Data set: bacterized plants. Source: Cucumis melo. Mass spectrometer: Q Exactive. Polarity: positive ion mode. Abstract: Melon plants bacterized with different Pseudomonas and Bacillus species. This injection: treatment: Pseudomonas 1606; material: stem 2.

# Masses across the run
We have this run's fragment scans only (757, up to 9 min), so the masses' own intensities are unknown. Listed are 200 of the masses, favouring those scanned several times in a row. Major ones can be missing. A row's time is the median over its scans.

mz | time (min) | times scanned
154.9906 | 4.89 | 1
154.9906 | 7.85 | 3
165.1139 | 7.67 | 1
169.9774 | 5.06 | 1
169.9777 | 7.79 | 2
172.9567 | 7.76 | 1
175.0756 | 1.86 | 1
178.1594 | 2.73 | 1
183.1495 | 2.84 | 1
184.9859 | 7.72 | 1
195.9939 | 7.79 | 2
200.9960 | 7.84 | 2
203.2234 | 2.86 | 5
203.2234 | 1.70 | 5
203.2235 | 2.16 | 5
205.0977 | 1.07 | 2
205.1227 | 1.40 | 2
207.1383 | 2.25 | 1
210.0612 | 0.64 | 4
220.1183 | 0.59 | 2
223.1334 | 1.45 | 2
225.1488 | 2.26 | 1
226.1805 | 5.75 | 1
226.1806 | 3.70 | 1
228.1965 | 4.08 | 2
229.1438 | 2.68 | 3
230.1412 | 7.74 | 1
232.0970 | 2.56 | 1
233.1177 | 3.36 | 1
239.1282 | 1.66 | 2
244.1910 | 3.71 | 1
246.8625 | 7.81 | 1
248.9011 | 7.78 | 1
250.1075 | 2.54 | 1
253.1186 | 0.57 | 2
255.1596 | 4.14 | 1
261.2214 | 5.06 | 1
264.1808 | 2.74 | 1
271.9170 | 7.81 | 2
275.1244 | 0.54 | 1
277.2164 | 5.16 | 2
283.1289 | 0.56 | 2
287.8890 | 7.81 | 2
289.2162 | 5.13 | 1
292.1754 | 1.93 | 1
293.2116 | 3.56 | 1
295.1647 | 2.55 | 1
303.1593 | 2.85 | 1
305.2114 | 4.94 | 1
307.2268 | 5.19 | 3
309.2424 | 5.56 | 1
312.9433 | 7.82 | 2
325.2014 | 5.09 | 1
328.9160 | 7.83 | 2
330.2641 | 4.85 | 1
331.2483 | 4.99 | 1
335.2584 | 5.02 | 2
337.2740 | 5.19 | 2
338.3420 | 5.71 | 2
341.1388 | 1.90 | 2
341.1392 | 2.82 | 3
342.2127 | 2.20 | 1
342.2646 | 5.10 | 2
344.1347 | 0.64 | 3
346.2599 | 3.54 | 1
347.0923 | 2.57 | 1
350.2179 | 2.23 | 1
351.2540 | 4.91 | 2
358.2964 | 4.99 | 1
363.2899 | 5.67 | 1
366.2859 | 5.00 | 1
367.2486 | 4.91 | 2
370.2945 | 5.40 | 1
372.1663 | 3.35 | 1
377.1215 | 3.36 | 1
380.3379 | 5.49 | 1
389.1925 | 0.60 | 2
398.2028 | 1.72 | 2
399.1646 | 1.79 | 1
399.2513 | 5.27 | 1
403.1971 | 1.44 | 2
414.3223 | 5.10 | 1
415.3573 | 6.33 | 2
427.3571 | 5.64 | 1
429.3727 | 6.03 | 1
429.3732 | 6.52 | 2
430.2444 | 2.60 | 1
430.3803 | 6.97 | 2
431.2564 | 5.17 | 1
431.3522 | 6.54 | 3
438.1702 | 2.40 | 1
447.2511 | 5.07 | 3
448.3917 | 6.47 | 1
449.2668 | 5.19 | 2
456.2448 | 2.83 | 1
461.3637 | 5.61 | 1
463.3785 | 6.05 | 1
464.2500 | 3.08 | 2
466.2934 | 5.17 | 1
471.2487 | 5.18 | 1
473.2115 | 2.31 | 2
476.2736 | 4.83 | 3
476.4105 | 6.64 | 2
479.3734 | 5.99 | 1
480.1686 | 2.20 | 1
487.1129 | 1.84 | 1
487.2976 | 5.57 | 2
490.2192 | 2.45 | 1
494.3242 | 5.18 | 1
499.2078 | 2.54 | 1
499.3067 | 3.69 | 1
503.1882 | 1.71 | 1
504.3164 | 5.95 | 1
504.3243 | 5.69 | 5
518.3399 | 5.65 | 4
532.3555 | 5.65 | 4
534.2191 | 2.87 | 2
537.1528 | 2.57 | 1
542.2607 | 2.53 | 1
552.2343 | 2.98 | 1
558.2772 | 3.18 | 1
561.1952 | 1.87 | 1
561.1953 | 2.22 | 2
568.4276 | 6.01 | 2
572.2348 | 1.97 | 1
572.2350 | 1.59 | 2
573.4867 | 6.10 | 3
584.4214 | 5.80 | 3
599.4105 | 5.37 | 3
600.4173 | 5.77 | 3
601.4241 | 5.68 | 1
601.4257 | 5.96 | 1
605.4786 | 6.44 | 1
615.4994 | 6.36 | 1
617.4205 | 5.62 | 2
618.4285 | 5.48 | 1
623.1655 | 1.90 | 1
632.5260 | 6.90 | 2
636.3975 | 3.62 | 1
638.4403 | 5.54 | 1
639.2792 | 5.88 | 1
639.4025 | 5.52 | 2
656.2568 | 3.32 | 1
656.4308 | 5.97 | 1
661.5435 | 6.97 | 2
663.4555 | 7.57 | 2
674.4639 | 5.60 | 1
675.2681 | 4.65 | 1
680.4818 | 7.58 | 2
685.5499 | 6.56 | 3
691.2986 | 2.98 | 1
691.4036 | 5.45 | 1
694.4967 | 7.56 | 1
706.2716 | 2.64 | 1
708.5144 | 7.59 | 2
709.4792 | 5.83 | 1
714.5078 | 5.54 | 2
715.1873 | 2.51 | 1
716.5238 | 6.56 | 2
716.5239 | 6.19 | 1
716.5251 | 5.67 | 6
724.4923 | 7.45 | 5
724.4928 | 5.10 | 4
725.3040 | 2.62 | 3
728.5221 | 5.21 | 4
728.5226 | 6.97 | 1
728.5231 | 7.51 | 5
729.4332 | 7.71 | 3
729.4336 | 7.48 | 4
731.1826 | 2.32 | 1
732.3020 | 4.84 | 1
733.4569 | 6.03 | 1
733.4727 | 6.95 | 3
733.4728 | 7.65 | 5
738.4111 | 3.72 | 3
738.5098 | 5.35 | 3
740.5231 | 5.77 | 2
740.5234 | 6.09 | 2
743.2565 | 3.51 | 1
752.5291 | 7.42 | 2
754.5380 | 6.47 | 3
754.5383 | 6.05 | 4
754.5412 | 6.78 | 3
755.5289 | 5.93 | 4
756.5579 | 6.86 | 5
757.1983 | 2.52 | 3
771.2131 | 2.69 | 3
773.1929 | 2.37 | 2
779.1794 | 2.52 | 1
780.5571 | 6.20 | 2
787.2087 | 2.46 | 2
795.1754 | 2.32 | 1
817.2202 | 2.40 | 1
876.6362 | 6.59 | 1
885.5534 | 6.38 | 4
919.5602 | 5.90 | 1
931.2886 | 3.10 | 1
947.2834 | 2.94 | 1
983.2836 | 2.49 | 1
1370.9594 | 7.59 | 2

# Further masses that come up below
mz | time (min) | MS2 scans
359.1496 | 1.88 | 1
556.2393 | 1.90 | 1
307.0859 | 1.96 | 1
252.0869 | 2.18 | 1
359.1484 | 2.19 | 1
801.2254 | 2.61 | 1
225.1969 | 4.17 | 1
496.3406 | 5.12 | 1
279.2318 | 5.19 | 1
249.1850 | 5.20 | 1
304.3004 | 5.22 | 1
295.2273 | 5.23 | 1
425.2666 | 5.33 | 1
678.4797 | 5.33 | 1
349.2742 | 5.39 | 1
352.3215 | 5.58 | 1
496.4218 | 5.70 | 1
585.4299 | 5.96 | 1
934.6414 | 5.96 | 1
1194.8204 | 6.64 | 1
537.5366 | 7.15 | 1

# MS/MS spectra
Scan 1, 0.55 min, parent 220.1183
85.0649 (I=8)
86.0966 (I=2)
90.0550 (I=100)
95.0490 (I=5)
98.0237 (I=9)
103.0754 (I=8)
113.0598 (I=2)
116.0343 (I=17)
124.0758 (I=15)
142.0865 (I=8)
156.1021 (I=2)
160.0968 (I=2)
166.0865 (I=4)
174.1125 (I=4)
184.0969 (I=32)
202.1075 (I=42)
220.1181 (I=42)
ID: [M+H]+, C9H17NO5, CC(C)(CO)C(O)C(=O)NCCC(=O)O, pantothenic acid [level 2] A positional isomer or stereoisomer could give the same spectrum. Belongs to Organic oxygen compounds / Organooxygen compounds.
Peak formulas, by exact mass: 220.1181 precursor; 202.1075 C9H16NO4+ (loss of H2O); 184.0969 C9H14NO3+ (loss of 2 H2O); 174.1125 C8H16NO3+ (loss of CH2O2); 166.0865 C9H12NO2+ (loss of 3 H2O); 160.0968 C7H14NO3+ (loss of C2H4O2); 156.1021 C8H14NO2+ (loss of CH2O2 + H2O); 142.0865 C7H12NO2+ (loss of C2H6O3); 124.0758 C7H10NO+; 116.0343 C4H6NO3+ (loss of C5H12O2); 113.0598 C6H9O2+ (loss of C3H9NO3); 103.0754 C5H11O2+ (loss of C4H7NO3); 98.0237 C4H4NO2+; 95.0490 C6H7O+; 90.0550 C3H8NO2+ (loss of C6H10O3); 86.0966 C5H12N+ (loss of C4H6O5); 85.0649 C5H9O+ (loss of C4H9NO4)

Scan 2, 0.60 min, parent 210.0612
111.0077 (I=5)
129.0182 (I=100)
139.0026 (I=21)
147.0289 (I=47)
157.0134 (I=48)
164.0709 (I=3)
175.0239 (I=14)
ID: Neutral formula C6H8O7 ([M+NH4]+); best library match Citric acid, SMILES O=C(O)CC(O)(CC(=O)O)C(=O)O.
Peak formulas, by exact mass: 175.0239 C6H7O6+ (loss of H2O + NH3); 157.0134 C6H5O5+ (loss of 2 H2O + NH3); 147.0289 C5H7O5+ (loss of CH5NO2); 129.0182 C5H5O4+; 111.0077 C5H3O3+

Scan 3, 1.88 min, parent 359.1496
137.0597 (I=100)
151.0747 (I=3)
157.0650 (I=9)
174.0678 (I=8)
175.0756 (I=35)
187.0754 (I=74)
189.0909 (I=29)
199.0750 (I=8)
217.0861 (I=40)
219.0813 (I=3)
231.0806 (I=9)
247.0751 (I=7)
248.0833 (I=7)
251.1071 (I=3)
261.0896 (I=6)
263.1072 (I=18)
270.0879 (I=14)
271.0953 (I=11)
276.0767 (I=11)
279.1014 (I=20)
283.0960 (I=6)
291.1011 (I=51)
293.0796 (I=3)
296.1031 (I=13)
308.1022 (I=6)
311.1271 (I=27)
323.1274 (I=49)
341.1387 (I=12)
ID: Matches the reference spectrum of pinoresinol. Formula C20H22O6, ion [M+H]+, structure COc1cc(C2OCC3C(c4ccc(O)c(OC)c4)OCC23)ccc1O. Isomers are not excluded. (Furanoid lignans).
Peak formulas, by exact mass: 341.1387 C20H21O5+ (loss of H2O); 323.1274 C20H19O4+ (loss of 2 H2O); 311.1271 C19H19O4+ (loss of CH4O2); 291.1011 C19H15O3+; 283.0960 C17H15O4+ (loss of C3H8O2); 279.1014 C18H15O3+; 270.0879 C16H14O4+•; 263.1072 C18H15O2+; 251.1071 C17H15O2+ (loss of C3H8O4); 247.0751 C17H11O2+; 231.0806 C17H11O+; 217.0861 C13H13O3+ (loss of C7H10O3); 199.0750 C13H11O2+ (loss of C7H12O4); 189.0909 C12H13O2+ (loss of C8H10O4); 187.0754 C12H11O2+ (loss of C8H12O4); 175.0756 C11H11O2+ (loss of C9H12O4); 157.0650 C11H9O+; 151.0747 C9H11O2+; 137.0597 C8H9O2+

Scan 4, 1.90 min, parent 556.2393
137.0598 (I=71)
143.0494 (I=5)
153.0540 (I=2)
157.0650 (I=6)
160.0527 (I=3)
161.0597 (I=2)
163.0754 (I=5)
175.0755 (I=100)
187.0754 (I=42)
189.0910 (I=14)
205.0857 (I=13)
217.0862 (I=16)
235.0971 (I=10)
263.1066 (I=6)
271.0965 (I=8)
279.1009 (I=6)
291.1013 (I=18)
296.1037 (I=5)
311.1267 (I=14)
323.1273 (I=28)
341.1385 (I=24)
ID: C26H34O12, [M+NH4]+, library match (level 2). SMILES c1c(C(O)C2COC(c3ccc(OC4OC(CO)C(O)C(O)C4O)c(OC)c3)C2CO)ccc(O)c1OC A positional isomer or stereoisomer could give the same spectrum. (Lignans, neolignans and related compounds > Lignan glycosides).
Peak formulas, by exact mass: 291.1013 C19H15O3+; 279.1009 C18H15O3+; 271.0965 C16H15O4+; 217.0862 C13H13O3+; 205.0857 C12H13O3+; 189.0910 C12H13O2+; 187.0754 C12H11O2+; 175.0755 C11H11O2+; 163.0754 C10H11O2+; 157.0650 C11H9O+; 153.0540 C8H9O3+; 137.0598 C8H9O2+

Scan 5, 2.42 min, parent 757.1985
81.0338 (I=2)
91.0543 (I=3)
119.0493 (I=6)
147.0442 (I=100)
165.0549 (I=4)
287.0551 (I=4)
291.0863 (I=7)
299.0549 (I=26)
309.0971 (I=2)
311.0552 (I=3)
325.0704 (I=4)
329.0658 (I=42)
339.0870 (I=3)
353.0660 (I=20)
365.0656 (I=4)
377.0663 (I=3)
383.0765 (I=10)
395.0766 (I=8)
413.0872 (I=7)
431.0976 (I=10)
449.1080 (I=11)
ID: Formula C36H36O18, ion [M+H]+. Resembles Isoorientin-2''-O-(6'''-(E)-P-coumaroyl)-glucoside (O=C(C=Cc1ccc(O)cc1)OCC1OC(OC2C(c3c(O)cc4oc(-c5ccc(O)c(O)c5)cc(=O)c4c3O)OC(CO)C(O)C2O)C(O)C(O)C1O) but not peak for peak; possibly an isomer. (Phenylpropanoids and polyketides > Flavonoids).
Peak formulas, by exact mass: 449.1080 C21H21O11+; 413.0872 C21H17O9+; 383.0765 C20H15O8+; 377.0663 C21H13O7+; 353.0660 C19H13O7+; 329.0658 C17H13O7+; 309.0971 C15H17O7+; 299.0549 C16H11O6+; 291.0863 C15H15O6+; 287.0551 C15H11O6+; 165.0549 C9H9O3+; 147.0442 C9H7O2+

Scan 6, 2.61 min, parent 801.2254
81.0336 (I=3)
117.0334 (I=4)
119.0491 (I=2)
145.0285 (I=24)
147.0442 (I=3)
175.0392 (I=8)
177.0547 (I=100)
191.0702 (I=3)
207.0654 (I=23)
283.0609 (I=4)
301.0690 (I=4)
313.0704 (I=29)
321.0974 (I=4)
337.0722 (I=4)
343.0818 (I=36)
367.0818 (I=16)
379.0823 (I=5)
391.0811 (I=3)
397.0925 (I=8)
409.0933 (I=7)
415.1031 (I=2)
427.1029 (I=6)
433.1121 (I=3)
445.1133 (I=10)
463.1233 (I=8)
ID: [M+H]+ of C38H40O19; a weak lead is 6'''-O-Sinapoylsaponarin, COc1cc(C=CC(=O)OCC2OC(Oc3cc4oc(-c5ccc(O)cc5)cc(=O)c4c(O)c3C3OC(CO)C(O)C(O)C3O)C(O)C(O)C2O)cc(OC)c1O or something close to it. Estimated probability 0.52. Likely class: Flavonoids.
Ranked candidates for C38H40O19 [M+H]+: 6'''-O-Sinapoylsaponarin, COc1cc(C=CC(=O)OCC2OC(Oc3cc4oc(-c5ccc(O)cc5)cc(=O)c4c(O)c3C3OC(CO)C(O)C(O)C3O)C(O)C(O)C2O)cc(OC)c1O: 0.14; 2''-O-(6-sinapoylglucosyl)isovitexin, COc1cc(C=CC(=O)OCC2OC(OC3C(c4c(O)cc5oc(-c6ccc(O)cc6)cc(=O)c5c4O)OC(CO)C(O)C3O)C(O)C(O)C2O)cc(OC)c1O: 0.09; something else: 0.77
Peak formulas, by exact mass: 463.1233 C22H23O11+; 445.1133 C22H21O10+; 427.1029 C22H19O9+; 409.0933 C22H17O8+; 397.0925 C21H17O8+; 379.0823 C21H15O7+; 367.0818 C20H15O7+; 343.0818 C18H15O7+; 321.0974 C16H17O7+; 313.0704 C17H13O6+; 283.0609 C16H11O5+; 207.0654 C11H11O4+; 177.0547 C10H9O3+; 175.0392 C10H7O3+; 145.0285 C9H5O2+

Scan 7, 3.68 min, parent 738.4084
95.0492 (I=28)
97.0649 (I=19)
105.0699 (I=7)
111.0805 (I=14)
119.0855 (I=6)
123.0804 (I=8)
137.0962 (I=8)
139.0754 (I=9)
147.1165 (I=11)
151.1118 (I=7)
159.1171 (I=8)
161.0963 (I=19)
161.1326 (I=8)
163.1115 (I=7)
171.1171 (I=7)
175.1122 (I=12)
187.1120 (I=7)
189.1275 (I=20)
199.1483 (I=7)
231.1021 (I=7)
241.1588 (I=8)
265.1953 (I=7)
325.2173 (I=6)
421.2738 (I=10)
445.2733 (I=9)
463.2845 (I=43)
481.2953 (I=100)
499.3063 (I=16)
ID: C38H56O13, seen as [M+NH4]+. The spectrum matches Cucurbitacin B 2-O-beta-D-glucoside, CC(=O)OC(C)(C)C=CC(=O)C(C)(O)C1C(O)CC2(C)C3CC=C4C(CC(OC5OC(CO)C(O)C(O)C5O)C(=O)C4(C)C)C3(C)C(=O)CC12C (MSI level 2). Isomers are not excluded. Compound class: Lipids and lipid-like molecules > Steroids and steroid derivatives.
Peak formulas, by exact mass: 481.2953 C30H41O5+; 421.2738 C28H37O3+; 325.2173 C22H29O2+; 265.1953 C20H25+; 241.1588 C17H21O+; 231.1021 C14H15O3+; 199.1483 C15H19+; 189.1275 C13H17O+; 187.1120 C13H15O+; 175.1122 C12H15O+; 171.1171 C13H15+; 163.1115 C11H15O+; 161.1326 C12H17+; 161.0963 C11H13O+; 159.1171 C12H15+; 151.1118 C10H15O+; 147.1165 C11H15+; 139.0754 C8H11O2+; 137.0962 C9H13O+; 123.0804 C8H11O+; 119.0855 C9H11+; 111.0805 C7H11O+; 97.0649 C6H9O+; 95.0492 C6H7O+

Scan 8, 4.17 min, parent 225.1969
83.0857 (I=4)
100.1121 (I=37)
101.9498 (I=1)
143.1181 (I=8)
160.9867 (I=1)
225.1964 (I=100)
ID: Dicyclohexylurea, O=C(NC1CCCCC1)NC1CCCCC1; C13H24N2O, [M+H]+. No standard was run. Estimated probability 0.98. Likely class: Organic carbonic acids and derivatives.
Ranked candidates for C13H24N2O [M+H]+: Dicyclohexylurea, O=C(NC1CCCCC1)NC1CCCCC1: 0.98; something else: 0.02
Peak formulas, by exact mass: 225.1964 precursor; 143.1181 C7H15N2O+ (loss of C6H10); 100.1121 C6H14N+ (loss of C7H11NO); 83.0857 C6H11+ (loss of C7H14N2O)

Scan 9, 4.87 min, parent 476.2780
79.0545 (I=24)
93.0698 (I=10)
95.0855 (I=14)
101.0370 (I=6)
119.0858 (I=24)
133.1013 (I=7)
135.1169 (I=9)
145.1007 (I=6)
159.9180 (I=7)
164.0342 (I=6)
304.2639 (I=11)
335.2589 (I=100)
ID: Lipid: LPE 18:3 (C23H42NO7P, [M+H]+).
Peak formulas, by exact mass: 335.2589 C21H35O3+ (loss of C2H8NO4P); 304.2639 C20H34NO+ (loss of C3H9O6P); 164.0342 C8H6NO3+; 145.1007 C11H13+; 135.1169 C10H15+; 133.1013 C10H13+; 119.0858 C9H11+; 95.0855 C7H11+; 93.0698 C7H9+; 79.0545 C6H7+

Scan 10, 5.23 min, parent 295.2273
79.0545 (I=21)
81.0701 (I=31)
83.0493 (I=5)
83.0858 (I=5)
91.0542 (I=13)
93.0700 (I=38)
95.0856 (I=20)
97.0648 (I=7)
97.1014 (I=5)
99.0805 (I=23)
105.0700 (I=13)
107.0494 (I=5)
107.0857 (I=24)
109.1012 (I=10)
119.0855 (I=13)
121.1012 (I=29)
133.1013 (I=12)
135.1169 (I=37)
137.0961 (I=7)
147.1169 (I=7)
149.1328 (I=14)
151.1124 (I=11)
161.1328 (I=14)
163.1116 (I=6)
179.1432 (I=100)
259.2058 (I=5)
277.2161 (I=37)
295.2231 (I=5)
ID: FA 18:3;O, C18H30O3, [M+H]+ (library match). Only the carbons, unsaturation and extra oxygens of the chain are known. Compound class: fatty acid.
Peak formulas, by exact mass: 277.2161 C18H29O2+ (loss of H2O); 259.2058 C18H27O+ (loss of 2 H2O); 179.1432 C12H19O+ (loss of C6H12O2); 163.1116 C11H15O+ (loss of C7H16O2); 161.1328 C12H17+ (loss of C6H14O3); 151.1124 C10H15O+ (loss of C8H16O2); 149.1328 C11H17+ (loss of C7H14O3); 147.1169 C11H15+ (loss of C7H16O3); 137.0961 C9H13O+ (loss of C9H18O2); 135.1169 C10H15+ (loss of C8H16O3); 133.1013 C10H13+ (loss of C8H18O3); 121.1012 C9H13+ (loss of C9H18O3); 119.0855 C9H11+ (loss of C9H20O3); 109.1012 C8H13+ (loss of C10H18O3); 107.0857 C8H11+ (loss of C10H20O3); 105.0700 C8H9+ (loss of C10H22O3); 99.0805 C6H11O+ (loss of C12H20O2); 97.1014 C7H13+ (loss of C11H18O3); 97.0648 C6H9O+ (loss of C12H22O2); 95.0856 C7H11+; 93.0700 C7H9+; 91.0542 C7H7+; 83.0858 C6H11+; 81.0701 C6H9+; 79.0545 C6H7+

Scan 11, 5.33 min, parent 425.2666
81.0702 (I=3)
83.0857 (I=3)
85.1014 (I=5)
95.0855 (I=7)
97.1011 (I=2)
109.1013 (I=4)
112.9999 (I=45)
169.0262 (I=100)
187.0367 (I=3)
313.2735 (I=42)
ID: [M+H]+ of C20H41O7P; a weak lead is CCCCCCCCCCCCCCCC(=O)OCC(O)COP(=O)(O)OC or something close to it. Estimated probability 0.62. Likely class: Glycerophospholipids.
Peak formulas, by exact mass: 313.2735 C19H37O3+ (loss of CH5O4P); 169.0262 C4H10O5P+; 112.9999 CH6O4P+; 95.0855 C7H11+; 85.1014 C6H13+

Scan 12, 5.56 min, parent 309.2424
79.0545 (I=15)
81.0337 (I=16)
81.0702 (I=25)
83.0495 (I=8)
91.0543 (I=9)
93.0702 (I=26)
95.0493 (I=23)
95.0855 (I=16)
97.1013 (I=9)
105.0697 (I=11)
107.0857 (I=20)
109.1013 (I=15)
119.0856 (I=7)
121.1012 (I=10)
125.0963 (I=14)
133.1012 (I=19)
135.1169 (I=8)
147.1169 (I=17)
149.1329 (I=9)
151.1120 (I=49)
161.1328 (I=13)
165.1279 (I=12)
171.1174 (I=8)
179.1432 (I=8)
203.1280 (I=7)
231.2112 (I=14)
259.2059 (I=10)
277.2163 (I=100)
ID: Likely the lipid FA 18:3;O methyl ester (C19H32O3, [M+H]+). Estimated probability 0.75.
Peak formulas, by exact mass: 277.2163 C18H29O2+ (loss of CH4O); 259.2059 C18H27O+; 231.2112 C17H27+ (loss of C2H6O3); 179.1432 C12H19O+ (loss of C7H14O2); 165.1279 C11H17O+ (loss of C8H16O2); 161.1328 C12H17+ (loss of C7H16O3); 151.1120 C10H15O+ (loss of C9H18O2); 149.1329 C11H17+ (loss of C8H16O3); 147.1169 C11H15+ (loss of C8H18O3); 135.1169 C10H15+ (loss of C9H18O3); 133.1012 C10H13+ (loss of C9H20O3); 125.0963 C8H13O+ (loss of C11H20O2); 121.1012 C9H13+ (loss of C10H20O3); 119.0856 C9H11+ (loss of C10H22O3); 109.1013 C8H13+; 107.0857 C8H11+; 105.0697 C8H9+; 97.1013 C7H13+; 95.0855 C7H11+; 95.0493 C6H7O+; 93.0702 C7H9+; 91.0543 C7H7+; 83.0495 C5H7O+; 81.0702 C6H9+; 81.0337 C5H5O+; 79.0545 C6H7+

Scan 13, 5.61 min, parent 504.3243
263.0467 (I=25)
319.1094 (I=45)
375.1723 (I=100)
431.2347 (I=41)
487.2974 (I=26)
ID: Tentatively CC(C)(C)c1cc2c(c(C(C)(C)C)c1)OP(=O)(O)Oc1c(cc(C(C)(C)C)cc1C(C)(C)C)C2 (C29H43O4P, [M+NH4]+). Estimated probability 0.63.
Ranked candidates for C29H43O4P [M+NH4]+: CC(C)(C)c1cc2c(c(C(C)(C)C)c1)OP(=O)(O)Oc1c(cc(C(C)(C)C)cc1C(C)(C)C)C2: 0.63; something else: 0.37
Peak formulas, by exact mass: 487.2974 C29H44O4P+ (loss of NH3); 431.2347 C25H36O4P+ (loss of C4H11N); 375.1723 C21H28O4P+ (loss of C8H19N); 319.1094 C17H20O4P+ (loss of C12H27N); 263.0467 C13H12O4P+

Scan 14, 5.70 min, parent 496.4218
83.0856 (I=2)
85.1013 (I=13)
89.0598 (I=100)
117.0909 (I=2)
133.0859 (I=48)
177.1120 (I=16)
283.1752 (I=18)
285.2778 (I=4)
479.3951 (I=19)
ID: [M+NH4]+ of C26H54O7; a weak lead is 3,6,9,12,15,18-Hexaoxadotriacontan-1-ol, CCCCCCCCCCCCCCOCCOCCOCCOCCOCCOCCO or something close to it. Estimated probability 0.59. Likely class: Organooxygen compounds.
Peak formulas, by exact mass: 479.3951 C26H55O7+ (loss of NH3); 283.1752 C12H27O7+; 85.1013 C6H13+

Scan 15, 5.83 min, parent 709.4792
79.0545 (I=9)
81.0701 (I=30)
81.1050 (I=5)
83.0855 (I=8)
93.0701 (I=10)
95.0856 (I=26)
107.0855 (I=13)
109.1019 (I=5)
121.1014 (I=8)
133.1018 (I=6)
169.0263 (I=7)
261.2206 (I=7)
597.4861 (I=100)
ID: [M+H]+ of C40H69O8P; a weak lead is CCC=CCC=CCC=CCCCCCCCC(=O)OC(COC(=O)CCCCCCCC=CCC=CCCCCC)COP(=O)(O)OC or something close to it. Estimated probability 0.54. Likely class: Glycerophospholipids.
Peak formulas, by exact mass: 597.4861 C39H65O4+ (loss of CH5O4P); 261.2206 C18H29O+; 169.0263 C4H10O5P+; 133.1018 C10H13+; 121.1014 C9H13+; 109.1019 C8H13+; 107.0855 C8H11+; 95.0856 C7H11+; 93.0701 C7H9+; 83.0855 C6H11+; 81.0701 C6H9+; 79.0545 C6H7+

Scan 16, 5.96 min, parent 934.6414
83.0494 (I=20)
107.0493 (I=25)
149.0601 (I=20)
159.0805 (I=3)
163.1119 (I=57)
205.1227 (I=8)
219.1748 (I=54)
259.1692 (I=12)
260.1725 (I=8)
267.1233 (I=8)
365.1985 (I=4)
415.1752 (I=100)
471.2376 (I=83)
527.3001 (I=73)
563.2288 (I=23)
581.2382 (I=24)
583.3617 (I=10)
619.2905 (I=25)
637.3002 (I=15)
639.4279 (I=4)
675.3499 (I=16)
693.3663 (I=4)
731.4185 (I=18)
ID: [M+NH4]+ of C56H84O10, probably CC(C)(C)c1cc(CCC(=O)OCC(CO)(COC(=O)CCc2cc(C(C)(C)C)c(O)c(C(C)(C)C)c2)COC(=O)CCc2cc(C(C)(C)C)c(O)c(C(C)(C)C)c2)cc(C(C)(C)C)c1O. Estimated probability 0.74.
Ranked candidates for C56H84O10 [M+NH4]+: CC(C)(C)c1cc(CCC(=O)OCC(CO)(COC(=O)CCc2cc(C(C)(C)C)c(O)c(C(C)(C)C)c2)COC(=O)CCc2cc(C(C)(C)C)c(O)c(C(C)(C)C)c2)cc(C(C)(C)C)c1O: 0.74; something else: 0.26
Peak formulas, by exact mass: 639.4279 C39H59O7+; 637.3002 C36H45O10+; 583.3617 C35H51O7+; 581.2382 C32H37O10+; 527.3001 C31H43O7+; 471.2376 C27H35O7+; 415.1752 C23H27O7+; 267.1233 C14H19O5+; 259.1692 C17H23O2+; 219.1748 C15H23O+; 205.1227 C13H17O2+; 163.1119 C11H15O+; 149.0601 C9H9O2+; 107.0493 C7H7O+ hydroxybenzyl; 83.0494 C5H7O+

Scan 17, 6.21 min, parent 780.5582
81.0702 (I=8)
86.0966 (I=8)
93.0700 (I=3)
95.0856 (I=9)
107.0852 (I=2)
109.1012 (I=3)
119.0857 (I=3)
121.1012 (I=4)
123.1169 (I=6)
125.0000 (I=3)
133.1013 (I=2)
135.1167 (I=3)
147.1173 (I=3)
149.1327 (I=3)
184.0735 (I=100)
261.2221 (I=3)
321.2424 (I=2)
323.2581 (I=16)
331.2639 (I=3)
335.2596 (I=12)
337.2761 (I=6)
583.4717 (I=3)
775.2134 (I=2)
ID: phosphatidylcholine; PC 36:5; C44H78NO8P; [M+H]+.
Peak formulas, by exact mass: 323.2581 C20H35O3+; 184.0735 C5H15NO4P+; 123.1169 C9H15+; 95.0856 C7H11+; 86.0966 C5H12N+; 81.0702 C6H9+

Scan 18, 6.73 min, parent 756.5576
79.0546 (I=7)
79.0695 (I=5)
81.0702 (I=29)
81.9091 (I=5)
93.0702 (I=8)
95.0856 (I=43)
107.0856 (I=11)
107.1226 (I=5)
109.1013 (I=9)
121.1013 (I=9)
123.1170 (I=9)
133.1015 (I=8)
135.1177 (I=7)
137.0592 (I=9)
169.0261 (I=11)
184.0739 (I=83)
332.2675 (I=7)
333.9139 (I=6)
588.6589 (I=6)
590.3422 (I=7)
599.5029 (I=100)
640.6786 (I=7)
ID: [M+H]+ of PC 34:3, C42H78NO8P (rule-based lipid annotation).
Peak formulas, by exact mass: 599.5029 C39H67O4+; 184.0739 C5H15NO4P+; 169.0261 C4H10O5P+; 137.0592 C8H9O2+; 135.1177 C10H15+; 133.1015 C10H13+; 123.1170 C9H15+; 121.1013 C9H13+; 109.1013 C8H13+; 107.0856 C8H11+; 95.0856 C7H11+; 93.0702 C7H9+; 81.0702 C6H9+; 79.0546 C6H7+

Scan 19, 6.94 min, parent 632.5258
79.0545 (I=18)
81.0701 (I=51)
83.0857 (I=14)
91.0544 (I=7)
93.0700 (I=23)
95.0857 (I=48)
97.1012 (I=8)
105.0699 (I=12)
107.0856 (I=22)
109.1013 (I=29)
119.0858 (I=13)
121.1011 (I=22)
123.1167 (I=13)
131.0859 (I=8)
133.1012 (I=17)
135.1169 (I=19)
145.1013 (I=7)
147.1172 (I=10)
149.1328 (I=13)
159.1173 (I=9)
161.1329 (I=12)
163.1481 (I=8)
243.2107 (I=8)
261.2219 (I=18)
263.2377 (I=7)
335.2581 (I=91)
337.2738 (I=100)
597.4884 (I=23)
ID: The fragments point to diacylglycerol: DG 18:2_18:3, C39H66O5, [M+NH4]+.
Peak formulas, by exact mass: 597.4884 C39H65O4+ (loss of H2O + NH3); 337.2738 C21H37O3+; 335.2581 C21H35O3+; 263.2377 C18H31O+; 261.2219 C18H29O+; 243.2107 C18H27+; 163.1481 C12H19+; 161.1329 C12H17+; 159.1173 C12H15+; 149.1328 C11H17+; 147.1172 C11H15+; 145.1013 C11H13+; 135.1169 C10H15+; 133.1012 C10H13+; 131.0859 C10H11+; 123.1167 C9H15+; 121.1011 C9H13+; 119.0858 C9H11+; 109.1013 C8H13+; 107.0856 C8H11+; 105.0699 C8H9+; 97.1012 C7H13+; 95.0857 C7H11+; 93.0700 C7H9+; 91.0544 C7H7+; 83.0857 C6H11+; 81.0701 C6H9+; 79.0545 C6H7+

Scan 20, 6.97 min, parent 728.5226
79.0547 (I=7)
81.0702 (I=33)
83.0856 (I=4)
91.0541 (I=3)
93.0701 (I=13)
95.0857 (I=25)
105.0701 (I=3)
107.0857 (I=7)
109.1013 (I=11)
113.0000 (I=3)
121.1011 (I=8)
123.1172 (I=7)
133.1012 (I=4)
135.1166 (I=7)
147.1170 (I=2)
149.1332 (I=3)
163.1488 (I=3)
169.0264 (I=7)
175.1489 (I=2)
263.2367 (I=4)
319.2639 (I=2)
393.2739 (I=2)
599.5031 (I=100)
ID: [M+NH4]+ of C40H71O8P; probably CCCCCC=CCC=CCCCCCCCC(=O)OCC(COP(=O)(O)OC)OC(=O)CCCCCCCC=CCC=CCCCCC or a near isomer. Estimated probability 0.74.
Peak formulas, by exact mass: 599.5031 C39H67O4+; 169.0264 C4H10O5P+; 135.1166 C10H15+; 123.1172 C9H15+; 121.1011 C9H13+; 109.1013 C8H13+; 107.0857 C8H11+; 95.0857 C7H11+; 93.0701 C7H9+; 81.0702 C6H9+; 79.0547 C6H7+

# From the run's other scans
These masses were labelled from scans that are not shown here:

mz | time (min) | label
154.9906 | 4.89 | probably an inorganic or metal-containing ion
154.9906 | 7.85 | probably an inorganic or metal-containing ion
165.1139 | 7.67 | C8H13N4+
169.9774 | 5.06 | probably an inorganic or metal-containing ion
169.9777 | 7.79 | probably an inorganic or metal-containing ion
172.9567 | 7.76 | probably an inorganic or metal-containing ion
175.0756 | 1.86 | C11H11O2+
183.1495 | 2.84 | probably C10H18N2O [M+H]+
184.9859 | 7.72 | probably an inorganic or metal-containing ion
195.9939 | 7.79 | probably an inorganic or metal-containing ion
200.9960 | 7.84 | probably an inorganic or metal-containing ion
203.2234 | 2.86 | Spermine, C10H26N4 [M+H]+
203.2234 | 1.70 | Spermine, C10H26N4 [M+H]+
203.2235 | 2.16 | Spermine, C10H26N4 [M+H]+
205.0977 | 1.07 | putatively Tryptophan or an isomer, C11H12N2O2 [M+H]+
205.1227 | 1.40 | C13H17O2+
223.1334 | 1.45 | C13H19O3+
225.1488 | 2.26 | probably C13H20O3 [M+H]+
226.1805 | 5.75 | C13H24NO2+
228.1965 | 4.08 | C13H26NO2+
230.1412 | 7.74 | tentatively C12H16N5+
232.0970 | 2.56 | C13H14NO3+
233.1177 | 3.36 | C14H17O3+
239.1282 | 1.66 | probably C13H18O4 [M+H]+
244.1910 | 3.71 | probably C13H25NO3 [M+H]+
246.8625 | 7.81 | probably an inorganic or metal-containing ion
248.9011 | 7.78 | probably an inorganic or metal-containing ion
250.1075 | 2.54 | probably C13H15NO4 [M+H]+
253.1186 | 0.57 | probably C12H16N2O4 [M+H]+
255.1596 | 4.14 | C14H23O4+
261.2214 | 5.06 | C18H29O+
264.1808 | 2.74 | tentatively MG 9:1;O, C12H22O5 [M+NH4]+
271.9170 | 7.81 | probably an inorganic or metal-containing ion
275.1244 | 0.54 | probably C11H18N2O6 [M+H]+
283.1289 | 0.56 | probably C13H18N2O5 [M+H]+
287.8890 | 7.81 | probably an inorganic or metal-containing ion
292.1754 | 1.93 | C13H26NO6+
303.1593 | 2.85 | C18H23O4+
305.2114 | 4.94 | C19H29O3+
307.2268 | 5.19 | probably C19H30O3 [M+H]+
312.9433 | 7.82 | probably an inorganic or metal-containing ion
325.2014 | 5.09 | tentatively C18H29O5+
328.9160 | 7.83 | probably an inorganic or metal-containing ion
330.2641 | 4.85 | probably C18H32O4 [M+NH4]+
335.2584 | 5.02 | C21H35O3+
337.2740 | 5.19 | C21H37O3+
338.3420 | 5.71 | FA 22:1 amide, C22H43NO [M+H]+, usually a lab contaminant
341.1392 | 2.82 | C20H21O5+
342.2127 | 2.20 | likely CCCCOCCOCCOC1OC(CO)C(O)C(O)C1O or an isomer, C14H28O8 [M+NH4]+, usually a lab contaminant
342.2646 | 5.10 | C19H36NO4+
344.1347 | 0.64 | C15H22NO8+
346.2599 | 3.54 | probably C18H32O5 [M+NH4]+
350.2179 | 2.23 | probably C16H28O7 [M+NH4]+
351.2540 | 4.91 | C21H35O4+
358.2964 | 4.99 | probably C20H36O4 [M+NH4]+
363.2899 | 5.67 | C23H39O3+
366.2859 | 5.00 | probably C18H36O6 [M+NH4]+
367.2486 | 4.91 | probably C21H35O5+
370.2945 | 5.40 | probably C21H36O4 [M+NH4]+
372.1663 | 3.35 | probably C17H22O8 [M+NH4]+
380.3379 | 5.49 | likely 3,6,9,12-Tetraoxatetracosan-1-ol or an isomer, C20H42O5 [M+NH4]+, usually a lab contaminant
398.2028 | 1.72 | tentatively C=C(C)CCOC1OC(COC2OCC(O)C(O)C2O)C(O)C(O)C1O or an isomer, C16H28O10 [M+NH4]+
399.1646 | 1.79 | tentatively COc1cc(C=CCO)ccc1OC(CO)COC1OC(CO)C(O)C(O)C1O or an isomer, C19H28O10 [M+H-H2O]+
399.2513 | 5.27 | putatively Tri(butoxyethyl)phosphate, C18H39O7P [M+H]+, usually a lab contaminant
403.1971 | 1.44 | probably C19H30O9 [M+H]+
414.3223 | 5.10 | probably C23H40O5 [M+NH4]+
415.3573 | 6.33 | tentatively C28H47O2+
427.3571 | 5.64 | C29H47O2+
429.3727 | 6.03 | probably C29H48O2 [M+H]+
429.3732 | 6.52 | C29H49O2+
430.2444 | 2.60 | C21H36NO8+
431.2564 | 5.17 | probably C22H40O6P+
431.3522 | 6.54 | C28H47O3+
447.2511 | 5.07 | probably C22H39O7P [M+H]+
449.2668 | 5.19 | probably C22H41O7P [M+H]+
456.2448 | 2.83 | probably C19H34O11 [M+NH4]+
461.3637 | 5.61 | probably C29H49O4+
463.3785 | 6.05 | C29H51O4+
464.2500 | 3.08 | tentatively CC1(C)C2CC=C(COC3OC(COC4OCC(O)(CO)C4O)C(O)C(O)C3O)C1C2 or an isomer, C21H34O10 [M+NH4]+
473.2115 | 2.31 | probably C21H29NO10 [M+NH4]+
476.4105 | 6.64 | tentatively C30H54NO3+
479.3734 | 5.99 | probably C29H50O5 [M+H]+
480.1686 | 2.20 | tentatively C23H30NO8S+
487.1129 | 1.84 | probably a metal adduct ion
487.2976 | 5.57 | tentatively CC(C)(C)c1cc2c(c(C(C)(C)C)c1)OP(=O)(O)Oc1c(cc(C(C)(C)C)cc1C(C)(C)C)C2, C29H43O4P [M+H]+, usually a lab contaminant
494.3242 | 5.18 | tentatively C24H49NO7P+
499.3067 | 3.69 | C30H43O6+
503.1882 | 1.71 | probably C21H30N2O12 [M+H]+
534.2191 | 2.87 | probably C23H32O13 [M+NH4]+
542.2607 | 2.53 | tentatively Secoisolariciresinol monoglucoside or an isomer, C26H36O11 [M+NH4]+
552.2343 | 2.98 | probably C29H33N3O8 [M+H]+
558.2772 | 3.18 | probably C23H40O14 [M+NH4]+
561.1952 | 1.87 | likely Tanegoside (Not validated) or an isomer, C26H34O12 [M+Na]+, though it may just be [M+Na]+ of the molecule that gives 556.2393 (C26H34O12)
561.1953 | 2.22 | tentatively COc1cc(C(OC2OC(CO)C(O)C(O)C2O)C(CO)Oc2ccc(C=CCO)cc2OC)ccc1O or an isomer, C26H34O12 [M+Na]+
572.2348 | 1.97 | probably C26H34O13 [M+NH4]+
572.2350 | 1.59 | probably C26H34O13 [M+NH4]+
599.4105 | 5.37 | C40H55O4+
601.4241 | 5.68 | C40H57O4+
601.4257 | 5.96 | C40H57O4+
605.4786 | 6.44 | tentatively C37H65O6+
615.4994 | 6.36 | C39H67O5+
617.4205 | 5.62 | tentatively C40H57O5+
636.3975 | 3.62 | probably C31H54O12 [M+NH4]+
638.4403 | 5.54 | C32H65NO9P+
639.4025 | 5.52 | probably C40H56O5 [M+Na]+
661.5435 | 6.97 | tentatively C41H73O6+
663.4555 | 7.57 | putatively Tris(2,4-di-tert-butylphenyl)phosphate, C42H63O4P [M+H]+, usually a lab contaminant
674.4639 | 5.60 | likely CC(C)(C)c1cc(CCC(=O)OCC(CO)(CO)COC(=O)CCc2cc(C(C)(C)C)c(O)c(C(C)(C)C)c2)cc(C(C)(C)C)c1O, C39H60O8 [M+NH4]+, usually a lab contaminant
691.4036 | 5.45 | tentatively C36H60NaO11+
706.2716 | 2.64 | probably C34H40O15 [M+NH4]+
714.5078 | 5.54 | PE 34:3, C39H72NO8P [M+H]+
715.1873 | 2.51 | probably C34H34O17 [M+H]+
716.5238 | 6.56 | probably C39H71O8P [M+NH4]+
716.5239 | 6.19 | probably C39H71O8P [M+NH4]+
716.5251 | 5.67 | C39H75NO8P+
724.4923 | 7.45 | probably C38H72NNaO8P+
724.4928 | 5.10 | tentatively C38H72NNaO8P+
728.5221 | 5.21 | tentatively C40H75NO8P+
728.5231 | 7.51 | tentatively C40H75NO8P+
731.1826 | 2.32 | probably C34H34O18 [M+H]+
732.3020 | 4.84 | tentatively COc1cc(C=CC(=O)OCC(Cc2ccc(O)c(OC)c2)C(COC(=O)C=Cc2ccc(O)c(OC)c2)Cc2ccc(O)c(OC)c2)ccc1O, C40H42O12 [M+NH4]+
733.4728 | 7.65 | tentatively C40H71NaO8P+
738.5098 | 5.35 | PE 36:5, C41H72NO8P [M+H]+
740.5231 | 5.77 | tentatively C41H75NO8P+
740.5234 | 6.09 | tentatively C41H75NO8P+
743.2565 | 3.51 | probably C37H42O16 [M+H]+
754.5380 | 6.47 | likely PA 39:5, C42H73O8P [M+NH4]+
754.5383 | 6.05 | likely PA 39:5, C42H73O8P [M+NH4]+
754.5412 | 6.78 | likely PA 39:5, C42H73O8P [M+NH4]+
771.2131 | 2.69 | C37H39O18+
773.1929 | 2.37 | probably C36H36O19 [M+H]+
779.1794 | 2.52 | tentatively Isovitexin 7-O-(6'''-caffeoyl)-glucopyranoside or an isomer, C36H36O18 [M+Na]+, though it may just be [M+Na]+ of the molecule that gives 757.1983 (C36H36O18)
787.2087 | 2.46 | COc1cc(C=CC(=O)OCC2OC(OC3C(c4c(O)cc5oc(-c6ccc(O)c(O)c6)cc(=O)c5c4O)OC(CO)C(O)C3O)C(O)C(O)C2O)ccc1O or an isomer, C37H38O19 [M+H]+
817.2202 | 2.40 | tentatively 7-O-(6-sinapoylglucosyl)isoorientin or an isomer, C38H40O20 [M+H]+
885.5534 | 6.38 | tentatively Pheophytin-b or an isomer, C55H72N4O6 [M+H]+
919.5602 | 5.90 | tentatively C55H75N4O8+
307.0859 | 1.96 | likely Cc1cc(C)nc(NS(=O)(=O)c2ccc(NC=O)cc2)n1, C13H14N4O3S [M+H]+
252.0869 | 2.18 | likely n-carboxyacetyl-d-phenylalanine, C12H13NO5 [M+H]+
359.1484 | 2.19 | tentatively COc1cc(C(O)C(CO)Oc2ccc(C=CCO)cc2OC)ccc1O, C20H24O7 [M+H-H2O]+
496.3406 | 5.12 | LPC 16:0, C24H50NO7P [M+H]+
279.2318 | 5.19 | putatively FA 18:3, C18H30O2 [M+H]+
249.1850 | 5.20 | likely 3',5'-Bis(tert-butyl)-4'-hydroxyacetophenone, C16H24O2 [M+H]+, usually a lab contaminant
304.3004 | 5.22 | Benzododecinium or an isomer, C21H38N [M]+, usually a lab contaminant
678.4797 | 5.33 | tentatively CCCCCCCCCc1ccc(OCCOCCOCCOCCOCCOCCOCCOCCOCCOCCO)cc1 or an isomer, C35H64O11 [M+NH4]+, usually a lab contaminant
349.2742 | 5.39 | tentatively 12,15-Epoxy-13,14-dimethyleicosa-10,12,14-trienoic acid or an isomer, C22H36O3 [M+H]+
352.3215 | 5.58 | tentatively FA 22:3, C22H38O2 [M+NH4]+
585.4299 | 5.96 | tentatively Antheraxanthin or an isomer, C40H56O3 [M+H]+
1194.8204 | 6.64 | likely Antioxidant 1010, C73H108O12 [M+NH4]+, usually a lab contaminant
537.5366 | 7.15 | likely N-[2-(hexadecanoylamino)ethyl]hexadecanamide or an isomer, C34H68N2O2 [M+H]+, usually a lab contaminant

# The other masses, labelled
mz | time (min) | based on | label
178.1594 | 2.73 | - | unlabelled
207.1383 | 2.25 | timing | probably [M+H-H2O]+ of the molecule that gives 225.1488 (C13H20O3)
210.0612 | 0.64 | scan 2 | putatively Citric acid, C6H8O7 [M+NH4]+
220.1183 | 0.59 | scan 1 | putatively pantothenic acid, C9H17NO5 [M+H]+
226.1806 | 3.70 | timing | probably [M+H-H2O]+ of the molecule that gives 244.1910 (C13H25NO3)
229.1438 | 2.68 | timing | probably [M+H-H2O]+ of the molecule that gives 264.1808 (tentatively MG 9:1;O)
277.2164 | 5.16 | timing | probably [M+H-H2O]+ of the molecule that gives 295.2273 (putatively FA 18:3;O)
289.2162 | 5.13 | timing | probably [M+H-H2O]+ of the molecule that gives 307.2268 (C19H30O3)
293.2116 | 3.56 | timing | probably [M+H-2H2O]+ of the molecule that gives 346.2599 (C18H32O5)
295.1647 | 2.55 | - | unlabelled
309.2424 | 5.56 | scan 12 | likely FA 18:3;O methyl ester, C19H32O3 [M+H]+
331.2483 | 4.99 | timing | probably [M+H-H2O]+ of the molecule that gives 366.2859 (C18H36O6)
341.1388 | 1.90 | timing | probably [M+H-H2O]+ of the molecule that gives 359.1496 (putatively pinoresinol)
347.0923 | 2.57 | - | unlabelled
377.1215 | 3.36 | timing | probably [M+Na]+ of the molecule that gives 372.1663 (C17H22O8)
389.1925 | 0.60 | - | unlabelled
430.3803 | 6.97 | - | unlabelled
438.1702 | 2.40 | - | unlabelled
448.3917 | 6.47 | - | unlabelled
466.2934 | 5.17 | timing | probably [M+NH4]+ of the molecule that gives 449.2668 (C22H41O7P)
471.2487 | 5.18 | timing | probably [M+Na]+ of the molecule that gives 449.2668 (C22H41O7P)
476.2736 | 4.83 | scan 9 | LPE 18:3, C23H42NO7P [M+H]+
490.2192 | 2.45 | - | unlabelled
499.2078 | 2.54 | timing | probably [2M+H]+ of the molecule that gives 250.1075 (C13H15NO4)
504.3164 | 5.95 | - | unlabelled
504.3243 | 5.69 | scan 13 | tentatively CC(C)(C)c1cc2c(c(C(C)(C)C)c1)OP(=O)(O)Oc1c(cc(C(C)(C)C)cc1C(C)(C)C)C2, C29H43O4P [M+NH4]+, usually a lab contaminant
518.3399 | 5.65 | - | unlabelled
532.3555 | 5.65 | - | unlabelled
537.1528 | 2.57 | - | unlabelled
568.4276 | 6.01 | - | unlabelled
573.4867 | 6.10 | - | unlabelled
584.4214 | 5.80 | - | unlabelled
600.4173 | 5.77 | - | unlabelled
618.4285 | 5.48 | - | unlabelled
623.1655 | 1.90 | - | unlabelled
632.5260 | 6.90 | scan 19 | DG 18:2_18:3, C39H66O5 [M+NH4]+
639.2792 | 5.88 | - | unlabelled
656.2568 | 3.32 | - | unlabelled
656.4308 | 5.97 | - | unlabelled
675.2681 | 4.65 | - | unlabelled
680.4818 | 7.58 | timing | probably [M+NH4]+ of the molecule that gives 663.4555 (putatively Tris(2,4-di-tert-butylphenyl)phosphate), usually a lab contaminant
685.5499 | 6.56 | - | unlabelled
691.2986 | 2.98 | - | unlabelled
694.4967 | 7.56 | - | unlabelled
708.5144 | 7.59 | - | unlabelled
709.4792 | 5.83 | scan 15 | tentatively CCC=CCC=CCC=CCCCCCCCC(=O)OC(COC(=O)CCCCCCCC=CCC=CCCCCC)COP(=O)(O)OC or an isomer, C40H69O8P [M+H]+
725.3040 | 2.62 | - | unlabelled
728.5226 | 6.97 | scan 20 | likely CCCCCC=CCC=CCCCCCCCC(=O)OCC(COP(=O)(O)OC)OC(=O)CCCCCCCC=CCC=CCCCCC or an isomer, C40H71O8P [M+NH4]+
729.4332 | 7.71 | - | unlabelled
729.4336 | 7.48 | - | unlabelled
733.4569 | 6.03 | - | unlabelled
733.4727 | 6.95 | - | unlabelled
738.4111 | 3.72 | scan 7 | putatively Cucurbitacin B 2-O-beta-D-glucoside or an isomer, C38H56O13 [M+NH4]+
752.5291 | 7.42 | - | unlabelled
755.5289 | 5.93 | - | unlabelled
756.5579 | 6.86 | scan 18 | PC 34:3, C42H78NO8P [M+H]+
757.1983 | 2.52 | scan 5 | tentatively Isoorientin-2''-O-(6'''-(E)-P-coumaroyl)-glucoside or an isomer, C36H36O18 [M+H]+
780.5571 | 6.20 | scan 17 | PC 36:5, C44H78NO8P [M+H]+
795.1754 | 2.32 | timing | probably [M+Na]+ of the molecule that gives 773.1929 (C36H36O19)
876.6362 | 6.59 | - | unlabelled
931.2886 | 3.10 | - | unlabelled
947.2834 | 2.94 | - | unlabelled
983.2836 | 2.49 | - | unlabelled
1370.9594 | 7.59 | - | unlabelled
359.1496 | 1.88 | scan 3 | putatively pinoresinol, C20H22O6 [M+H]+
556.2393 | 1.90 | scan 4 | putatively COc1cc(C(O)C2COC(c3ccc(OC4OC(CO)C(O)C(O)C4O)c(OC)c3)C2CO)ccc1O or an isomer, C26H34O12 [M+NH4]+
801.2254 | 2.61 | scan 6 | tentatively 6'''-O-Sinapoylsaponarin or an isomer, C38H40O19 [M+H]+
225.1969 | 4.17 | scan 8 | Dicyclohexylurea, C13H24N2O [M+H]+, usually a lab contaminant
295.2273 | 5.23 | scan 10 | putatively FA 18:3;O, C18H30O3 [M+H]+
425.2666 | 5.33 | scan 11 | tentatively CCCCCCCCCCCCCCCC(=O)OCC(O)COP(=O)(O)OC or an isomer, C20H41O7P [M+H]+
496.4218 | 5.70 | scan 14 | tentatively 3,6,9,12,15,18-Hexaoxadotriacontan-1-ol or an isomer, C26H54O7 [M+NH4]+, usually a lab contaminant
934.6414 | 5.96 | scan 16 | likely CC(C)(C)c1cc(CCC(=O)OCC(CO)(COC(=O)CCc2cc(C(C)(C)C)c(O)c(C(C)(C)C)c2)COC(=O)CCc2cc(C(C)(C)C)c(O)c(C(C)(C)C)c2)cc(C(C)(C)C)c1O, C56H84O10 [M+NH4]+, usually a lab contaminant

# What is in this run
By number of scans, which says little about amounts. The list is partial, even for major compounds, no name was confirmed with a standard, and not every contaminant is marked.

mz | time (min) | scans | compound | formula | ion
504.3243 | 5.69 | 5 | tentatively CC(C)(C)c1cc2c(c(C(C)(C)C)c1)OP(=O)(O)Oc1c(cc(C(C)(C)C)cc1C(C)(C)C)C2, usually a lab contaminant | C29H43O4P | [M+NH4]+
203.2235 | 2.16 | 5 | Spermine | C10H26N4 | [M+H]+
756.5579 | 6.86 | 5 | PC 34:3 | C42H78NO8P | [M+H]+
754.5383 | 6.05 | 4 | likely PA 39:5 | C42H73O8P | [M+NH4]+
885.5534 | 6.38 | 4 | tentatively Pheophytin-b or an isomer | C55H72N4O6 | [M+H]+
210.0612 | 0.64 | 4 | putatively Citric acid | C6H8O7 | [M+NH4]+
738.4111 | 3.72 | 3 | putatively Cucurbitacin B 2-O-beta-D-glucoside or an isomer | C38H56O13 | [M+NH4]+
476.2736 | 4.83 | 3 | LPE 18:3 | C23H42NO7P | [M+H]+
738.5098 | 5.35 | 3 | PE 36:5 | C41H72NO8P | [M+H]+
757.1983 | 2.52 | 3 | tentatively Isoorientin-2''-O-(6'''-(E)-P-coumaroyl)-glucoside or an isomer | C36H36O18 | [M+H]+
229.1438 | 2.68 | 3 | tentatively MG 9:1;O | C12H22O5 | probably [M+H-H2O]+
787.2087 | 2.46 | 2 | COc1cc(C=CC(=O)OCC2OC(OC3C(c4c(O)cc5oc(-c6ccc(O)c(O)c6)cc(=O)c5c4O)OC(CO)C(O)C3O)C(O)C(O)C2O)ccc1O or an isomer | C37H38O19 | [M+H]+
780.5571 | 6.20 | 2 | PC 36:5 | C44H78NO8P | [M+H]+
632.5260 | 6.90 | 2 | DG 18:2_18:3 | C39H66O5 | [M+NH4]+
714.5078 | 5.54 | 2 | PE 34:3 | C39H72NO8P | [M+H]+
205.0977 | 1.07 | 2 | putatively Tryptophan or an isomer | C11H12N2O2 | [M+H]+
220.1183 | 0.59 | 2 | putatively pantothenic acid | C9H17NO5 | [M+H]+
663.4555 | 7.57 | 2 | putatively Tris(2,4-di-tert-butylphenyl)phosphate, usually a lab contaminant | C42H63O4P | [M+H]+
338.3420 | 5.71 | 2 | FA 22:1 amide, usually a lab contaminant | C22H43NO | [M+H]+
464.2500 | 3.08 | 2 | tentatively CC1(C)C2CC=C(COC3OC(COC4OCC(O)(CO)C4O)C(O)C(O)C3O)C1C2 or an isomer | C21H34O10 | [M+NH4]+
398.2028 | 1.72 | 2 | tentatively C=C(C)CCOC1OC(COC2OCC(O)C(O)C2O)C(O)C(O)C1O or an isomer | C16H28O10 | [M+NH4]+
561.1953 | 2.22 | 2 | tentatively COc1cc(C(OC2OC(CO)C(O)C(O)C2O)C(CO)Oc2ccc(C=CCO)cc2OC)ccc1O or an isomer | C26H34O12 | [M+Na]+
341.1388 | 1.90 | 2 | putatively pinoresinol | C20H22O6 | probably [M+H-H2O]+
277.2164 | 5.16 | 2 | putatively FA 18:3;O | C18H30O3 | probably [M+H-H2O]+
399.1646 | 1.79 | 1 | tentatively COc1cc(C=CCO)ccc1OC(CO)COC1OC(CO)C(O)C(O)C1O or an isomer | C19H28O10 | [M+H-H2O]+
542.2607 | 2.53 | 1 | tentatively Secoisolariciresinol monoglucoside or an isomer | C26H36O11 | [M+NH4]+
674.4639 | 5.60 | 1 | likely CC(C)(C)c1cc(CCC(=O)OCC(CO)(CO)COC(=O)CCc2cc(C(C)(C)C)c(O)c(C(C)(C)C)c2)cc(C(C)(C)C)c1O, usually a lab contaminant | C39H60O8 | [M+NH4]+
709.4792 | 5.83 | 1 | tentatively CCC=CCC=CCC=CCCCCCCCC(=O)OC(COC(=O)CCCCCCCC=CCC=CCCCCC)COP(=O)(O)OC or an isomer | C40H69O8P | [M+H]+
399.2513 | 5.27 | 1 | putatively Tri(butoxyethyl)phosphate, usually a lab contaminant | C18H39O7P | [M+H]+
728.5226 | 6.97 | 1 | likely CCCCCC=CCC=CCCCCCCCC(=O)OCC(COP(=O)(O)OC)OC(=O)CCCCCCCC=CCC=CCCCCC or an isomer | C40H71O8P | [M+NH4]+
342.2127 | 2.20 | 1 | likely CCCCOCCOCCOC1OC(CO)C(O)C(O)C1O or an isomer, usually a lab contaminant | C14H28O8 | [M+NH4]+
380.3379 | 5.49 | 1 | likely 3,6,9,12-Tetraoxatetracosan-1-ol or an isomer, usually a lab contaminant | C20H42O5 | [M+NH4]+
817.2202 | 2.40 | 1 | tentatively 7-O-(6-sinapoylglucosyl)isoorientin or an isomer | C38H40O20 | [M+H]+
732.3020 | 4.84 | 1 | tentatively COc1cc(C=CC(=O)OCC(Cc2ccc(O)c(OC)c2)C(COC(=O)C=Cc2ccc(O)c(OC)c2)Cc2ccc(O)c(OC)c2)ccc1O | C40H42O12 | [M+NH4]+
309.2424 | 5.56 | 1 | likely FA 18:3;O methyl ester | C19H32O3 | [M+H]+
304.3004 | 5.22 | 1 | Benzododecinium or an isomer, usually a lab contaminant | C21H38N | [M]+
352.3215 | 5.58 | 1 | tentatively FA 22:3 | C22H38O2 | [M+NH4]+
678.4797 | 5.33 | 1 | tentatively CCCCCCCCCc1ccc(OCCOCCOCCOCCOCCOCCOCCOCCOCCOCCO)cc1 or an isomer, usually a lab contaminant | C35H64O11 | [M+NH4]+
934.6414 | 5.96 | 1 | likely CC(C)(C)c1cc(CCC(=O)OCC(CO)(COC(=O)CCc2cc(C(C)(C)C)c(O)c(C(C)(C)C)c2)COC(=O)CCc2cc(C(C)(C)C)c(O)c(C(C)(C)C)c2)cc(C(C)(C)C)c1O, usually a lab contaminant | C56H84O10 | [M+NH4]+
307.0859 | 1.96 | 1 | likely Cc1cc(C)nc(NS(=O)(=O)c2ccc(NC=O)cc2)n1 | C13H14N4O3S | [M+H]+
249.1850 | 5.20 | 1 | likely 3',5'-Bis(tert-butyl)-4'-hydroxyacetophenone, usually a lab contaminant | C16H24O2 | [M+H]+
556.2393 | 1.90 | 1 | putatively COc1cc(C(O)C2COC(c3ccc(OC4OC(CO)C(O)C(O)C4O)c(OC)c3)C2CO)ccc1O or an isomer | C26H34O12 | [M+NH4]+
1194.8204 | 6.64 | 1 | likely Antioxidant 1010, usually a lab contaminant | C73H108O12 | [M+NH4]+
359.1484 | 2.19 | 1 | tentatively COc1cc(C(O)C(CO)Oc2ccc(C=CCO)cc2OC)ccc1O | C20H24O7 | [M+H-H2O]+
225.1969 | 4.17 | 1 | Dicyclohexylurea, usually a lab contaminant | C13H24N2O | [M+H]+
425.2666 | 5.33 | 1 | tentatively CCCCCCCCCCCCCCCC(=O)OCC(O)COP(=O)(O)OC or an isomer | C20H41O7P | [M+H]+
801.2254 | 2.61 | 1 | tentatively 6'''-O-Sinapoylsaponarin or an isomer | C38H40O19 | [M+H]+
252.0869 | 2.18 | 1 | likely n-carboxyacetyl-d-phenylalanine | C12H13NO5 | [M+H]+
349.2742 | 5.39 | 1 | tentatively 12,15-Epoxy-13,14-dimethyleicosa-10,12,14-trienoic acid or an isomer | C22H36O3 | [M+H]+
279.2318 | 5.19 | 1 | putatively FA 18:3 | C18H30O2 | [M+H]+
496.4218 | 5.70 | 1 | tentatively 3,6,9,12,15,18-Hexaoxadotriacontan-1-ol or an isomer, usually a lab contaminant | C26H54O7 | [M+NH4]+
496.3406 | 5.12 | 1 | LPC 16:0 | C24H50NO7P | [M+H]+
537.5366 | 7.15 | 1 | likely N-[2-(hexadecanoylamino)ethyl]hexadecanamide or an isomer, usually a lab contaminant | C34H68N2O2 | [M+H]+
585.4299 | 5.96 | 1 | tentatively Antheraxanthin or an isomer | C40H56O3 | [M+H]+